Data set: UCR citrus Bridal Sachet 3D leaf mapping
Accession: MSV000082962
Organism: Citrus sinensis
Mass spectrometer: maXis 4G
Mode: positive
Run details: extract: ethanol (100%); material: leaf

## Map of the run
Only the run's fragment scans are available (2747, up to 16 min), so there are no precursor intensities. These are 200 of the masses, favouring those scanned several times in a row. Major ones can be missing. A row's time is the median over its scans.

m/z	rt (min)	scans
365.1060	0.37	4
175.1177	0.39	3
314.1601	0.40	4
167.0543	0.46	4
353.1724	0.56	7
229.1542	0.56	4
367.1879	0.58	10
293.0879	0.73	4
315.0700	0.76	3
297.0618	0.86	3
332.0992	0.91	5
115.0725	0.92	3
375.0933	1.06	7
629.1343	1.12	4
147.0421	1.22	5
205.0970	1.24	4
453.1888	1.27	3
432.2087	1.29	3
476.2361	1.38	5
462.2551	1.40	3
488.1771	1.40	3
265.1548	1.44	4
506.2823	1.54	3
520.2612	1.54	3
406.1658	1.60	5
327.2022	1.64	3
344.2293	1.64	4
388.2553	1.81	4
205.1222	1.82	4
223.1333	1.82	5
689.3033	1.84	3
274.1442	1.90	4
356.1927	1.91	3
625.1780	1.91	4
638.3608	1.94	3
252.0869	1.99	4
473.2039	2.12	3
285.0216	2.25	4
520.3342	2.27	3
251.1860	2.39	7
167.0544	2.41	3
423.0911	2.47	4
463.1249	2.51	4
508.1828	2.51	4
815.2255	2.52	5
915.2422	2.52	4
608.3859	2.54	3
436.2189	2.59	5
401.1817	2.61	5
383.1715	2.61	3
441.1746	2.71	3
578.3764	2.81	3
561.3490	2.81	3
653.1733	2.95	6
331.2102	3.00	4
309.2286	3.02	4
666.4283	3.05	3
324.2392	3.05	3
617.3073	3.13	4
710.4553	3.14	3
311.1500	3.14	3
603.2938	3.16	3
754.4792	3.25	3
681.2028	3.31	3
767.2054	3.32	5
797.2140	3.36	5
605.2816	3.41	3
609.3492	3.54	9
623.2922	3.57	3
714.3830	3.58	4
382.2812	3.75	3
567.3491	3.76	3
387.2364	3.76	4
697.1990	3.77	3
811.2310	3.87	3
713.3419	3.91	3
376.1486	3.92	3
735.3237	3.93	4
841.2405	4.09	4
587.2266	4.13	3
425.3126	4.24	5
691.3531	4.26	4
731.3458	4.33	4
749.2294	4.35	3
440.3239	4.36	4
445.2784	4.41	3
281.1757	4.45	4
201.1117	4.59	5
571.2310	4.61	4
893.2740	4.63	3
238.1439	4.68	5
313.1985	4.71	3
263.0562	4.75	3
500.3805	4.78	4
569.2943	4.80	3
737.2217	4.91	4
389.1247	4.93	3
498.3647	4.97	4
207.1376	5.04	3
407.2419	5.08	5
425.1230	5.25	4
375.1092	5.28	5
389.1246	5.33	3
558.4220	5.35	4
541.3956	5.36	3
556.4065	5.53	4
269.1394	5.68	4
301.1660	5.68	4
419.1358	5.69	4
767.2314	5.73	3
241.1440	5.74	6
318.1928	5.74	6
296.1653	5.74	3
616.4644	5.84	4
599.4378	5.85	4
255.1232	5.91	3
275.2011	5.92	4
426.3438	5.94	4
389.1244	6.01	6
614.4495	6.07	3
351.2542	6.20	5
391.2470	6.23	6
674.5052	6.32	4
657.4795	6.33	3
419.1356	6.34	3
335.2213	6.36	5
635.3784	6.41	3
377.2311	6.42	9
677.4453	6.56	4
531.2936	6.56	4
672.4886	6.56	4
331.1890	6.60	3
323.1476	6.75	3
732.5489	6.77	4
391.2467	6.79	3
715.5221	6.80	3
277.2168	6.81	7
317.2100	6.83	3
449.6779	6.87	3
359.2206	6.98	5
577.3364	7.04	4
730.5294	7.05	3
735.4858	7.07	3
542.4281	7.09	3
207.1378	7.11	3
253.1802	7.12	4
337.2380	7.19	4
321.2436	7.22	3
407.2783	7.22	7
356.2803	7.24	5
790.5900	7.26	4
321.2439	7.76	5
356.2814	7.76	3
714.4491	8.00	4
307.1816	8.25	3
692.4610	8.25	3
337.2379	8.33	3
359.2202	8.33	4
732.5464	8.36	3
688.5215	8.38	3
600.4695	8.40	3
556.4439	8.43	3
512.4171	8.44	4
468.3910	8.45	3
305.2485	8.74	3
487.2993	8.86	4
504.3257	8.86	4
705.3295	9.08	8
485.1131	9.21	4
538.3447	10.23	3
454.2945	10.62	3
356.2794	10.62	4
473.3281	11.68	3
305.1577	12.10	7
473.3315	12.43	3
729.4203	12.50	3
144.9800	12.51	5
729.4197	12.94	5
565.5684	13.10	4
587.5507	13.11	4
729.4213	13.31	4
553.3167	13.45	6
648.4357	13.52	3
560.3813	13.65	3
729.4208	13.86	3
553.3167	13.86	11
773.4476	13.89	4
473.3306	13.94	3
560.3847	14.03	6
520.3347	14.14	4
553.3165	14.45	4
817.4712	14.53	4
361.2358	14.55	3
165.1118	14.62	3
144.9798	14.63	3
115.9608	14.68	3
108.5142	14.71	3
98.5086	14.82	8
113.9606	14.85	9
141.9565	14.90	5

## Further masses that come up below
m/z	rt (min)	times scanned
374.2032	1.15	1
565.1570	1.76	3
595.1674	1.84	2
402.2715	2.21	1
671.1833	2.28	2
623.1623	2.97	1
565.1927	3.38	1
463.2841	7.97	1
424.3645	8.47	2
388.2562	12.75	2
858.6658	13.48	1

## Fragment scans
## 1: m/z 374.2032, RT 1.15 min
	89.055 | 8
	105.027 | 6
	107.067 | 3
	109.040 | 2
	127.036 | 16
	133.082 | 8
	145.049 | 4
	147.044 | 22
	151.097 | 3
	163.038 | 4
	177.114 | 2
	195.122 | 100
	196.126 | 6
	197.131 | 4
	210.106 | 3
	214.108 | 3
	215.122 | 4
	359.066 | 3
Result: [M+NH4]+ of C14H28O10; a weak lead is OCCOCCOCCOCCOC1OC(CO)C(O)C(O)C1O or something close to it. Estimated probability 0.58. Likely class: Organooxygen compounds. A better scan would help confirm this.

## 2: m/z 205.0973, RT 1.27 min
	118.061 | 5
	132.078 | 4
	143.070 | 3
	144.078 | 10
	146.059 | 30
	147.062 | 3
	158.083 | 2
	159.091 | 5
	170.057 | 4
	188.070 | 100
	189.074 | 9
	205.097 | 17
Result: Assigned product ions: 188.070 C11H10NO2+, 159.091 C10H11N2+, 146.059 C9H8NO+. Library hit: Tryptophan; C11H12N2O2; [M+H]+; NC(Cc1c[nH]c2ccccc12)C(=O)O. Could also be O=C(O)CNCc1c[nH]c2ccccc12.

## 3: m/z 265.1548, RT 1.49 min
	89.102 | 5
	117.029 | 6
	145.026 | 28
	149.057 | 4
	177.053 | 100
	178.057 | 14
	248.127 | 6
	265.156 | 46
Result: The precursor loses H3N (ammonia) to 248.127. Characteristic ions: 177.053 feruloyl acylium. Putatively Feruloylputrescine (C14H20N2O3, [M+H]+): COc1cc(C=CC(=O)NCCCCN)ccc1O Isomers are not excluded. Class: Phenylpropanoids and polyketides > Cinnamic acids and derivatives.

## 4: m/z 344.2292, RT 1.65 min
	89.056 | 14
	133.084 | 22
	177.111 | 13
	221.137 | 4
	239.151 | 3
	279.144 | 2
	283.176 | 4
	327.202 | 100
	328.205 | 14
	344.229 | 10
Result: Neutral losses: NH3 to 327.202. Likely heptaethylene glycol, OCCOCCOCCOCCOCCOCCOCCO (C14H30O8, [M+NH4]+). Estimated probability 0.89. Likely class: Organooxygen compounds. A better scan would help confirm this.
Possible structures for C14H30O8 [M+NH4]+ (probability):
heptaethylene glycol, OCCOCCOCCOCCOCCOCCOCCO (0.89)
none of these (0.11)

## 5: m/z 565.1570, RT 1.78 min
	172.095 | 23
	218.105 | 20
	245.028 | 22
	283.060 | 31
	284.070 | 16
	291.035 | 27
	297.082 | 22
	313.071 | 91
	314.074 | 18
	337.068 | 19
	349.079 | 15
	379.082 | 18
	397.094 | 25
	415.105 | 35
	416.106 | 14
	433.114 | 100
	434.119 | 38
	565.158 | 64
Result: Neutral losses: C5H8O4 to 433.114. [M+H]+ of C26H28O14; a weak lead is Isovitexin 2''-O-arabinoside, O=c1cc(-c2ccc(O)cc2)oc2cc(O)c(C3OC(CO)C(O)C(O)C3OC3OCC(O)C(O)C3O)c(O)c12 or something close to it. Estimated probability 0.66.

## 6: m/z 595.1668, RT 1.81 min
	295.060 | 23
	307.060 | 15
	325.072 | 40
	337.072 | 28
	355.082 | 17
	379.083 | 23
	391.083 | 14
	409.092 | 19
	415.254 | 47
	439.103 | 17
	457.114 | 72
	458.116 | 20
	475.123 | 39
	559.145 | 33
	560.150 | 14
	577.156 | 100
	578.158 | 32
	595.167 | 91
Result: Neutral formula C27H30O15 ([M+H]+); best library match Vicenin 2, SMILES O=c1cc(-c2ccc(O)cc2)oc2c(C3OC(CO)C(O)C(O)C3O)c(O)c(C3OC(CO)C(O)C(O)C3O)c(O)c12. Compound class: Phenylpropanoids and polyketides / Flavonoids.

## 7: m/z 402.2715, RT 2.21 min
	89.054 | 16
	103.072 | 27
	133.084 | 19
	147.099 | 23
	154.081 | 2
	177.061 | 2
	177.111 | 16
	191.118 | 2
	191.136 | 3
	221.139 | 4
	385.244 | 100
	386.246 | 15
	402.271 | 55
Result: Neutral losses: NH3 to 385.244. [M+NH4]+ of C17H36O9; best candidate, uncertain: COCCOCCOCCOCCOCCOCCOCCOCCO. A better scan would help confirm this. Estimated probability 0.62.
Possible structures for C17H36O9 [M+NH4]+ (probability):
COCCOCCOCCOCCOCCOCCOCCOCCO (0.62)
none of these (0.38)

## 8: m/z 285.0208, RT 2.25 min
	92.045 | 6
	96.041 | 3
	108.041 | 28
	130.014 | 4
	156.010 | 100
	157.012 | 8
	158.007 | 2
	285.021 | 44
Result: Sulfachloropyridazine, Nc1ccc(S(=O)(=O)Nc2ccc(Cl)nn2)cc1; C10H9ClN4O2S, [M+H]+. No standard was run. Estimated probability 0.91. Likely class: Benzene and substituted derivatives.
Possible structures for C10H9ClN4O2S [M+H]+ (probability):
Sulfachloropyridazine, Nc1ccc(S(=O)(=O)Nc2ccc(Cl)nn2)cc1 (0.91)
Sulfaclozine, Nc1ccc(S(=O)(=O)Nc2cncc(Cl)n2)cc1 (0.04)
none of these (0.05)

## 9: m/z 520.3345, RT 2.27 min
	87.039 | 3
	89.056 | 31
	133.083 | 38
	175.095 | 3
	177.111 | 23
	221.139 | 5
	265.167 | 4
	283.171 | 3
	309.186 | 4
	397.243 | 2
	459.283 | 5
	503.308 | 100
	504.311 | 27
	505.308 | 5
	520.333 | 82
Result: Neutral losses: NH3 to 503.308. Likely undecaethylene glycol, OCCOCCOCCOCCOCCOCCOCCOCCOCCOCCOCCO (C22H46O12, [M+NH4]+). A better scan would help confirm this. Estimated probability 0.83.
Possible structures for C22H46O12 [M+NH4]+ (probability):
undecaethylene glycol, OCCOCCOCCOCCOCCOCCOCCOCCOCCOCCOCCO (0.83)
none of these (0.17)

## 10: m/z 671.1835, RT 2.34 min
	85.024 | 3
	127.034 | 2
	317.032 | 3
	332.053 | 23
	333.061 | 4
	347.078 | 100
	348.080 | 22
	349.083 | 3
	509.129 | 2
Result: Putatively Spinacetin 3-gentiobioside (C29H34O18, [M+H]+): COc1cc(-c2oc3cc(O)c(OC)c(O)c3c(=O)c2OC2OC(COC3OC(CO)C(O)C(O)C3O)C(O)C(O)C2O)ccc1O No standard was run, so an isomer is possible. Compound class: Phenylpropanoids and polyketides > Flavonoids.

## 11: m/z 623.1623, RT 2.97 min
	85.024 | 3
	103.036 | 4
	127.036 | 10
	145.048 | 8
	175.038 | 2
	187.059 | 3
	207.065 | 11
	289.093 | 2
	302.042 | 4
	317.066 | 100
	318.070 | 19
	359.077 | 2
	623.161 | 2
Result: [M+H]+ of C28H30O16; a weak lead is COc1cc(-c2oc3cc(O)cc(O)c3c(=O)c2OC2OC(COC(=O)CC(C)(O)CC(=O)O)C(O)C(O)C2O)ccc1O or something close to it. Estimated probability 0.57.

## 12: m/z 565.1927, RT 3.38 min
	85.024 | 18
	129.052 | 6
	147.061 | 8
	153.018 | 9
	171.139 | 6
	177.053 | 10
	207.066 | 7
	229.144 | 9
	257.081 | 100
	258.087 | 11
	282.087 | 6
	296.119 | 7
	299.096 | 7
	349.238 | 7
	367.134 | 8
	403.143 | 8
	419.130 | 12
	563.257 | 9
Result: Neutral losses: C6H10O4 to 419.130. [M+H]+ of C27H32O13; a weak lead is CC1OC(OCC2OC(Oc3cc(O)c4c(c3)OC(c3ccccc3)CC4=O)C(O)C(O)C2O)C(O)C(O)C1O or something close to it. Estimated probability 0.51.
Possible structures for C27H32O13 [M+H]+ (probability):
CC1OC(OCC2OC(Oc3cc(O)c4c(c3)OC(c3ccccc3)CC4=O)C(O)C(O)C2O)C(O)C(O)C1O (0.19)
Pinocembrin 7-rhamnosylglucoside, CC1OC(OC2C(Oc3cc(O)c4c(c3)OC(c3ccccc3)CC4=O)OC(CO)C(O)C2O)C(O)C(O)C1O (0.19)
none of these (0.62)

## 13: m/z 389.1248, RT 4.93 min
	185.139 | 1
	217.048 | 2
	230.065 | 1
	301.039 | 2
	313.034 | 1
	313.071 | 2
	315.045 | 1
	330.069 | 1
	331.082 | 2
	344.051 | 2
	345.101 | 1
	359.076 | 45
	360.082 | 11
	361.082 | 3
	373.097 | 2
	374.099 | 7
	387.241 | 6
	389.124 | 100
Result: [M+H]+ of C20H20O8; a weak lead is COc1ccc(-c2oc3c(OC)c(OC)cc(OC)c3c(=O)c2O)cc1OC or something close to it. Estimated probability 0.50. Likely class: Flavonoids.
Possible structures for C20H20O8 [M+H]+ (probability):
COc1ccc(-c2oc3c(OC)c(OC)cc(OC)c3c(=O)c2O)cc1OC (0.23)
5-Hydroxy-3,7,8,3',4'-pentamethoxyflavone, COc1ccc(-c2oc3c(OC)c(OC)cc(O)c3c(=O)c2OC)cc1OC (0.15)
none of these (0.62)

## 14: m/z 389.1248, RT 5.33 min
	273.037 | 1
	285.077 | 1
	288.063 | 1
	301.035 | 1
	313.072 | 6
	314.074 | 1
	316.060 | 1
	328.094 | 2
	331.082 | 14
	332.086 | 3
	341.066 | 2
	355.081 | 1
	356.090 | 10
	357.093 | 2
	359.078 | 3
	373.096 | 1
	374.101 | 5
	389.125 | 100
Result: [M+H]+ of C20H20O8: Artemetin, COc1ccc(-c2oc3cc(OC)c(OC)c(O)c3c(=O)c2OC)cc1OC, or an isomer much like it. Estimated probability 1.00. Likely class: Flavonoids.
Possible structures for C20H20O8 [M+H]+ (probability):
Artemetin, COc1ccc(-c2oc3cc(OC)c(OC)c(O)c3c(=O)c2OC)cc1OC (0.22)
none of these (0.78)

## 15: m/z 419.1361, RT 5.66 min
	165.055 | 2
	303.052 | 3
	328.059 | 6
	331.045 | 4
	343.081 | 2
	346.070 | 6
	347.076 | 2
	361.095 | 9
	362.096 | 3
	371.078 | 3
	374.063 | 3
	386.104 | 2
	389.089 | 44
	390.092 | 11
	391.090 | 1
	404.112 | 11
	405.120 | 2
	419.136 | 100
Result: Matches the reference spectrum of 5-Hydroxy-3,6,7,8,3',4'-hexamethoxyflavone. Formula C21H22O9, ion [M+H]+, structure COc1ccc(-c2oc3c(OC)c(OC)c(OC)c(O)c3c(=O)c2OC)cc1OC. Isomers are not excluded.

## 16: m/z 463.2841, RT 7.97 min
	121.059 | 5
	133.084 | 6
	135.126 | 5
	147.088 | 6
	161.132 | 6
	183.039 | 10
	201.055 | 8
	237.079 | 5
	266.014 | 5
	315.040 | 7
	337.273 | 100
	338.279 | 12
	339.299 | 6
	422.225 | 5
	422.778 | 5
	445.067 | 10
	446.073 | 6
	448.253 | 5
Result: Peaks explained: 337.273 C21H37O3+, 201.055 C12H9O3+. Likely CCCCCC=CCC=CCCCCCCCC(=O)OCC(O)COP(=O)(O)OCC or a close isomer (C23H43O7P, [M+H]+). Estimated probability 0.72. Likely class: Glycerophospholipids.

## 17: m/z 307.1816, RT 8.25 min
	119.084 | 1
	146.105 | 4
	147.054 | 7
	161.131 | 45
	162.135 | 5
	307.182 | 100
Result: Neutral formula C20H22N2O ([M+H]+); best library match Fenazaquin, SMILES CC(C)(C)c1ccc(CCOc2ncnc3ccccc23)cc1.

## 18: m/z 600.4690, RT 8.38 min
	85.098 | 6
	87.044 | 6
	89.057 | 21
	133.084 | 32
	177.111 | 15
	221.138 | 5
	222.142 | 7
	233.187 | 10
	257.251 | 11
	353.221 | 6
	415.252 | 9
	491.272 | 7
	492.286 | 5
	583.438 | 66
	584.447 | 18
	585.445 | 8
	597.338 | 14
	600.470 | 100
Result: Neutral losses: NH3 to 583.438. [M+NH4]+ of C30H62O10; a weak lead is Polidocanol, CCCCCCCCCCCCOCCOCCOCCOCCOCCOCCOCCOCCOCCO or something close to it. Estimated probability 0.61. Likely class: Organooxygen compounds.

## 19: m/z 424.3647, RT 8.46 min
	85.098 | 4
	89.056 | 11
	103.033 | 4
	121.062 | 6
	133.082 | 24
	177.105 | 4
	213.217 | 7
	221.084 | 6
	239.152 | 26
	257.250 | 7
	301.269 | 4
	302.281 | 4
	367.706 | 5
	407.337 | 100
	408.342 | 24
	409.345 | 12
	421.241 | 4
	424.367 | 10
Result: Neutral losses: NH3 to 407.337. Likely Laureth-5, CCCCCCCCCCCCOCCOCCOCCOCCOCCO or a close isomer (C22H46O6, [M+NH4]+). A better scan would help confirm this. Estimated probability 0.76.

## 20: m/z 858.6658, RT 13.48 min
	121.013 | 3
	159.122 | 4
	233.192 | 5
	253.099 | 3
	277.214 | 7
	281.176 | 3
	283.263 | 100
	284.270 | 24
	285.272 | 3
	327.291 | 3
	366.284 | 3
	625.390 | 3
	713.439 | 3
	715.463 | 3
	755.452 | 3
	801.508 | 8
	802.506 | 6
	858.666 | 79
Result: Fragment formulas: 283.263 C18H35O2+, 277.214 C18H29O2+. [M+NH4]+ of C48H88O11; a weak lead is CCCCCCCCCCCCCCCC(=O)OCCOCCOCCOCCOCCOCCOCCOCCOCCOc1ccc(CCCCCCCC)cc1 or something close to it. Estimated probability 0.52.
Possible structures for C48H88O11 [M+NH4]+ (probability):
CCCCCCCCCCCCCCCC(=O)OCCOCCOCCOCCOCCOCCOCCOCCOCCOc1ccc(CCCCCCCC)cc1 (0.43)
CCCCCCCCCCCCCCCC(=O)OCCOCCOCCOCCOCCOCCOCCOCCOCCOc1ccc(C(C)(C)CC(C)(C)C)cc1 (in silico) (0.03)
none of these (0.54)

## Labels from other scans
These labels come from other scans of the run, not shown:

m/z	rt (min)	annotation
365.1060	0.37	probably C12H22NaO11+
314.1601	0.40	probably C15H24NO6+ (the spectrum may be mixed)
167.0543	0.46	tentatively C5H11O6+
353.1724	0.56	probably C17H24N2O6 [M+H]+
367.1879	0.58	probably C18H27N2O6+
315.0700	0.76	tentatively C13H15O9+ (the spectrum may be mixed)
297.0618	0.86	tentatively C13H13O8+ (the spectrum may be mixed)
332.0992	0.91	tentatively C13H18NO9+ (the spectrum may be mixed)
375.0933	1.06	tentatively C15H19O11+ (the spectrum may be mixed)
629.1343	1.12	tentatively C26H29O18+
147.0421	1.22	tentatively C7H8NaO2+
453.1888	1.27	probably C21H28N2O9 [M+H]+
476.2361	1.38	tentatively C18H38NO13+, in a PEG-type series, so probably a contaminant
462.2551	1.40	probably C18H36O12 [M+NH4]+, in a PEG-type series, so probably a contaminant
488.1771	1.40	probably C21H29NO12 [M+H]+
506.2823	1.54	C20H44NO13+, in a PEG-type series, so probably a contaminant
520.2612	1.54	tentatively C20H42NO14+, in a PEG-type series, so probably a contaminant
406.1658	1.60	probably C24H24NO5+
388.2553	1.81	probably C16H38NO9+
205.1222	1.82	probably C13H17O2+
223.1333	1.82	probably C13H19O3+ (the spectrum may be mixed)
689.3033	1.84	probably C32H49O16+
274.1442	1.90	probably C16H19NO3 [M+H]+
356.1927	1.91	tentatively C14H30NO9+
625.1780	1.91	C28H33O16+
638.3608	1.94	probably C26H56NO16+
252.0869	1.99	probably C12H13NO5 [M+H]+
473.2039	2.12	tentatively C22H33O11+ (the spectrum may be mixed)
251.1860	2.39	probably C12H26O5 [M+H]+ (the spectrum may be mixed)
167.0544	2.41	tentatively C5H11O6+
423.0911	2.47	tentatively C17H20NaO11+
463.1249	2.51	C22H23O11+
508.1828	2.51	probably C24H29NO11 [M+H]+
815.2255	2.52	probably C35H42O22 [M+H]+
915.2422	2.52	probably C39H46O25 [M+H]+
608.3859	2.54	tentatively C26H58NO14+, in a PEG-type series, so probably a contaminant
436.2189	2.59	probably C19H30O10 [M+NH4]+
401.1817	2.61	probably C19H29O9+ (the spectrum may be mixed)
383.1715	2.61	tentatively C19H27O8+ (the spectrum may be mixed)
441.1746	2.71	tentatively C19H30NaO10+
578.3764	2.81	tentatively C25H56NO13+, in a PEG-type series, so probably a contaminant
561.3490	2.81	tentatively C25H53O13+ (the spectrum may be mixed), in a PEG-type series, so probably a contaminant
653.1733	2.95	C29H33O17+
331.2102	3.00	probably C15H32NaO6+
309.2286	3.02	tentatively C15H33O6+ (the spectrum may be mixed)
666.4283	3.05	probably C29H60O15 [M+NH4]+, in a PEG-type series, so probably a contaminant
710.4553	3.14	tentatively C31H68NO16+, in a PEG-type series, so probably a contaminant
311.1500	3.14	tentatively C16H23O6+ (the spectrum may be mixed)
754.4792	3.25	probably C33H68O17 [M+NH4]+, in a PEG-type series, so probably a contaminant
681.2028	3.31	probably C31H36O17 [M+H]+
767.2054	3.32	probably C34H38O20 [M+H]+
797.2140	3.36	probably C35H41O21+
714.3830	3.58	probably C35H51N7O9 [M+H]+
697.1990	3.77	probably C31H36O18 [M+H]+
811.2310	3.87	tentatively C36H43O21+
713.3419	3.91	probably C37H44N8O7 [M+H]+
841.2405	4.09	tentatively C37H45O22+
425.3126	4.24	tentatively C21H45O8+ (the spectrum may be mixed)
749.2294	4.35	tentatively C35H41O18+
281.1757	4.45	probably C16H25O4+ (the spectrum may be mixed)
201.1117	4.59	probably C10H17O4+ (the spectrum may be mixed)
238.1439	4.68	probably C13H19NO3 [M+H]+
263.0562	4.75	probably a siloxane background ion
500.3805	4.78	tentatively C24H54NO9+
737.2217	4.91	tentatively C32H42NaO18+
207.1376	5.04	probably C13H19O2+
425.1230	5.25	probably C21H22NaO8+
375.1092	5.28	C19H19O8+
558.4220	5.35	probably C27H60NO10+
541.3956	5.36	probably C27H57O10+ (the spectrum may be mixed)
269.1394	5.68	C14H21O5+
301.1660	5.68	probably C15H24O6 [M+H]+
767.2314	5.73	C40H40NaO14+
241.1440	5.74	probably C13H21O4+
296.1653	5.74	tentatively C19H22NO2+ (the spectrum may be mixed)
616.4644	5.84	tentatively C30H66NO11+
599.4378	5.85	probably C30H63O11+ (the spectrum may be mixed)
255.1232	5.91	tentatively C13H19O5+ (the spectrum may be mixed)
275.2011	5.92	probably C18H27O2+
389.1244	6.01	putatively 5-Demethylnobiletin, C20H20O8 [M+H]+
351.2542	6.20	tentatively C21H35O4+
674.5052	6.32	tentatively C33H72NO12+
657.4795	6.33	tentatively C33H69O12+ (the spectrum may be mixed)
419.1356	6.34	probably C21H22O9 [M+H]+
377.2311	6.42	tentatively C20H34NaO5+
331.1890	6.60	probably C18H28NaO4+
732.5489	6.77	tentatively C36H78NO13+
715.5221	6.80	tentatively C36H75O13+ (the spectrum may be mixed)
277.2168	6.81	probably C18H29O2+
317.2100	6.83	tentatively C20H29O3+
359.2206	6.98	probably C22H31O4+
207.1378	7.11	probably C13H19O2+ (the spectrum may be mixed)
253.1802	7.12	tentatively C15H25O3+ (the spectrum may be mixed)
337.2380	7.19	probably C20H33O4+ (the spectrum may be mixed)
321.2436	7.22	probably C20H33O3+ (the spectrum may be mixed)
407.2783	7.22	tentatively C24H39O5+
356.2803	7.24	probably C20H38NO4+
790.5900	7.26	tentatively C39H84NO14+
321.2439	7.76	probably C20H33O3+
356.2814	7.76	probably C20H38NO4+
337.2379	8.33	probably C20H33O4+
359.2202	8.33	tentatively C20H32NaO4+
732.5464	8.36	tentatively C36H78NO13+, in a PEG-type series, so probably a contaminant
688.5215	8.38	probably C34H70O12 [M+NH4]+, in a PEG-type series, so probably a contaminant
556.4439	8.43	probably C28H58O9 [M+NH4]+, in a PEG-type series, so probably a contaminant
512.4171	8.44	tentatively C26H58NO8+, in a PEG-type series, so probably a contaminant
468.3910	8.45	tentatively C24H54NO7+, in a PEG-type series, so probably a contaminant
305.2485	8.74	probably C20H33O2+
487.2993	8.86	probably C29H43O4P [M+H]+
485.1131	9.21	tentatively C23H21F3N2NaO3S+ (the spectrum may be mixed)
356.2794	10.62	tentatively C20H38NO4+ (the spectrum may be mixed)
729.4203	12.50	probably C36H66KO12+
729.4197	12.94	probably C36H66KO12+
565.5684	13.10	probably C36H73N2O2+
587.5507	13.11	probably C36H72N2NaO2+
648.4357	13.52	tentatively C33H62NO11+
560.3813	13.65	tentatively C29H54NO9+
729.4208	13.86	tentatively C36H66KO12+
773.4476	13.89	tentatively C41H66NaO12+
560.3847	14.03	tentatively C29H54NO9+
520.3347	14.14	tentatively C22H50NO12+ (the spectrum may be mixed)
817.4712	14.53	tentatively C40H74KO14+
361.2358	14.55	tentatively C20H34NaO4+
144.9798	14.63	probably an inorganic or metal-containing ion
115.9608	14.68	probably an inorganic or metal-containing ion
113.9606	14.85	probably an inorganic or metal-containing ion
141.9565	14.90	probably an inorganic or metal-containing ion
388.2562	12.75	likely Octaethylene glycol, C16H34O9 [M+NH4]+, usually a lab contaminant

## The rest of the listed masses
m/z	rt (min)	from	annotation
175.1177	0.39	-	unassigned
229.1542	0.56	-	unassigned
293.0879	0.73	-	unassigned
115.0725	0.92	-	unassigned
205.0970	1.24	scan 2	putatively Tryptophan or an isomer, C11H12N2O2 [M+H]+
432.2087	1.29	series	likely an ethoxylated polymer, one of a series 44.026 Da apart in neutral mass
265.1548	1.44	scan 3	putatively Feruloylputrescine, C14H20N2O3 [M+H]+
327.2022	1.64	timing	probably [M+H]+ of the molecule that gives 344.2293 (likely heptaethylene glycol), usually a lab contaminant
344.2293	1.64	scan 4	likely heptaethylene glycol, C14H30O8 [M+NH4]+, usually a lab contaminant
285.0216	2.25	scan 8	Sulfachloropyridazine, C10H9ClN4O2S [M+H]+, often an added standard
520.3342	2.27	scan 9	likely undecaethylene glycol, C22H46O12 [M+NH4]+, usually a lab contaminant
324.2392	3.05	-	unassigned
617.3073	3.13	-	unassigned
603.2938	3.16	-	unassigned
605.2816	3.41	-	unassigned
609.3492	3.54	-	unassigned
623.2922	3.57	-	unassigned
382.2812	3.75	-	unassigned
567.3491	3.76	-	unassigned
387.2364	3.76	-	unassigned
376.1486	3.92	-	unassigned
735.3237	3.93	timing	probably [M+Na]+ of the molecule that gives 713.3419 (C37H44N8O7)
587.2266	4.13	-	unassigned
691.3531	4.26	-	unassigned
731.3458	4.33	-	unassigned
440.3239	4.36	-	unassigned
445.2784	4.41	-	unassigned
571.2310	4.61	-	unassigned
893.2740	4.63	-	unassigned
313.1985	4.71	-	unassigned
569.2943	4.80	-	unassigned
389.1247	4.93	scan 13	tentatively COc1ccc(-c2oc3c(OC)c(OC)cc(OC)c3c(=O)c2O)cc1OC or an isomer, C20H20O8 [M+H]+
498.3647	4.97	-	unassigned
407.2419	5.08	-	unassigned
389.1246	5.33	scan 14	Artemetin or an isomer, C20H20O8 [M+H]+
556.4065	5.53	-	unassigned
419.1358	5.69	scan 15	putatively 5-Hydroxy-3,6,7,8,3',4'-hexamethoxyflavone, C21H22O9 [M+H]+
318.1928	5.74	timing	probably [M+NH4]+ of the molecule that gives 301.1660 (C15H24O6)
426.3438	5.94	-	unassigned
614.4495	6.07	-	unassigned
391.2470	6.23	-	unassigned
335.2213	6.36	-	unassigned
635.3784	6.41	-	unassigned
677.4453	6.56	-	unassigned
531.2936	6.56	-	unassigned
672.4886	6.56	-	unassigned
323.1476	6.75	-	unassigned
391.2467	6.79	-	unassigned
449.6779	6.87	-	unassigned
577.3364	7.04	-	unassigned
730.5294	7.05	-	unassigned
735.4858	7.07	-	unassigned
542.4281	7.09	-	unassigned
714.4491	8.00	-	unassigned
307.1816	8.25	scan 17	putatively Fenazaquin, C20H22N2O [M+H]+
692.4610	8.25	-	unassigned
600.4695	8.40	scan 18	tentatively Polidocanol or an isomer, C30H62O10 [M+NH4]+, usually a lab contaminant
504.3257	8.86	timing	probably [M+NH4]+ of the molecule that gives 487.2993 (C29H43O4P)
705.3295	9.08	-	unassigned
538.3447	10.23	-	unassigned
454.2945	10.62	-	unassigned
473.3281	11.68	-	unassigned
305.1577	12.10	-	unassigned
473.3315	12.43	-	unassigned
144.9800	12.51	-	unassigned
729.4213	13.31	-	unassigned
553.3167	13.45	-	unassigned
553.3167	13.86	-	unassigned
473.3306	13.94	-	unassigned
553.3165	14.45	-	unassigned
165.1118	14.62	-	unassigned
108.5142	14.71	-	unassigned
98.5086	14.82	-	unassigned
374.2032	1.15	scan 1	tentatively OCCOCCOCCOCCOC1OC(CO)C(O)C(O)C1O or an isomer, C14H28O10 [M+NH4]+, usually a lab contaminant
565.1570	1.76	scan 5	tentatively Isovitexin 2''-O-arabinoside or an isomer, C26H28O14 [M+H]+
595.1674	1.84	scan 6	putatively Vicenin 2, C27H30O15 [M+H]+
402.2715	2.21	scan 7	tentatively COCCOCCOCCOCCOCCOCCOCCOCCO, C17H36O9 [M+NH4]+, usually a lab contaminant
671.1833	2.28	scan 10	putatively Spinacetin 3-gentiobioside or an isomer, C29H34O18 [M+H]+
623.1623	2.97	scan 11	tentatively COc1cc(-c2oc3cc(O)cc(O)c3c(=O)c2OC2OC(COC(=O)CC(C)(O)CC(=O)O)C(O)C(O)C2O)ccc1O or an isomer, C28H30O16 [M+H]+
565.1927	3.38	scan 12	tentatively CC1OC(OCC2OC(Oc3cc(O)c4c(c3)OC(c3ccccc3)CC4=O)C(O)C(O)C2O)C(O)C(O)C1O or an isomer, C27H32O13 [M+H]+
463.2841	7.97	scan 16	likely CCCCCC=CCC=CCCCCCCCC(=O)OCC(O)COP(=O)(O)OCC or an isomer, C23H43O7P [M+H]+
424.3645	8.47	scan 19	likely Laureth-5 or an isomer, C22H46O6 [M+NH4]+, usually a lab contaminant
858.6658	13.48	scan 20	tentatively CCCCCCCCCCCCCCCC(=O)OCCOCCOCCOCCOCCOCCOCCOCCOCCOc1ccc(CCCCCCCC)cc1 or an isomer, C48H88O11 [M+NH4]+, usually a lab contaminant

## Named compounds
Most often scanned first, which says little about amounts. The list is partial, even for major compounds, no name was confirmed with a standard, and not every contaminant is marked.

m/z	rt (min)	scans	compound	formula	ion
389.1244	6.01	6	putatively 5-Demethylnobiletin	C20H20O8	[M+H]+
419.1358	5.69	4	putatively 5-Hydroxy-3,6,7,8,3',4'-hexamethoxyflavone	C21H22O9	[M+H]+
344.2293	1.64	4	likely heptaethylene glycol, usually a lab contaminant	C14H30O8	[M+NH4]+
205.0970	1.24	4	putatively Tryptophan or an isomer	C11H12N2O2	[M+H]+
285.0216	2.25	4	Sulfachloropyridazine, often an added standard	C10H9ClN4O2S	[M+H]+
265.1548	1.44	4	putatively Feruloylputrescine	C14H20N2O3	[M+H]+
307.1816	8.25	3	putatively Fenazaquin	C20H22N2O	[M+H]+
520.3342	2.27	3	likely undecaethylene glycol, usually a lab contaminant	C22H46O12	[M+NH4]+
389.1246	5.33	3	Artemetin or an isomer	C20H20O8	[M+H]+
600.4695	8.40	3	tentatively Polidocanol or an isomer, usually a lab contaminant	C30H62O10	[M+NH4]+
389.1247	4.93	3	tentatively COc1ccc(-c2oc3c(OC)c(OC)cc(OC)c3c(=O)c2O)cc1OC or an isomer	C20H20O8	[M+H]+
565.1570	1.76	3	tentatively Isovitexin 2''-O-arabinoside or an isomer	C26H28O14	[M+H]+
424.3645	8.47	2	likely Laureth-5 or an isomer, usually a lab contaminant	C22H46O6	[M+NH4]+
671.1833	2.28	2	putatively Spinacetin 3-gentiobioside or an isomer	C29H34O18	[M+H]+
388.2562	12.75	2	likely Octaethylene glycol, usually a lab contaminant	C16H34O9	[M+NH4]+
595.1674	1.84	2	putatively Vicenin 2	C27H30O15	[M+H]+
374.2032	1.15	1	tentatively OCCOCCOCCOCCOC1OC(CO)C(O)C(O)C1O or an isomer, usually a lab contaminant	C14H28O10	[M+NH4]+
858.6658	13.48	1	tentatively CCCCCCCCCCCCCCCC(=O)OCCOCCOCCOCCOCCOCCOCCOCCOCCOc1ccc(CCCCCCCC)cc1 or an isomer, usually a lab contaminant	C48H88O11	[M+NH4]+
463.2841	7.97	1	likely CCCCCC=CCC=CCCCCCCCC(=O)OCC(O)COP(=O)(O)OCC or an isomer	C23H43O7P	[M+H]+
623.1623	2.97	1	tentatively COc1cc(-c2oc3cc(O)cc(O)c3c(=O)c2OC2OC(COC(=O)CC(C)(O)CC(=O)O)C(O)C(O)C2O)ccc1O or an isomer	C28H30O16	[M+H]+
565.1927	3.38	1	tentatively CC1OC(OCC2OC(Oc3cc(O)c4c(c3)OC(c3ccccc3)CC4=O)C(O)C(O)C2O)C(O)C(O)C1O or an isomer	C27H32O13	[M+H]+
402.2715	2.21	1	tentatively COCCOCCOCCOCCOCCOCCOCCOCCO, usually a lab contaminant	C17H36O9	[M+NH4]+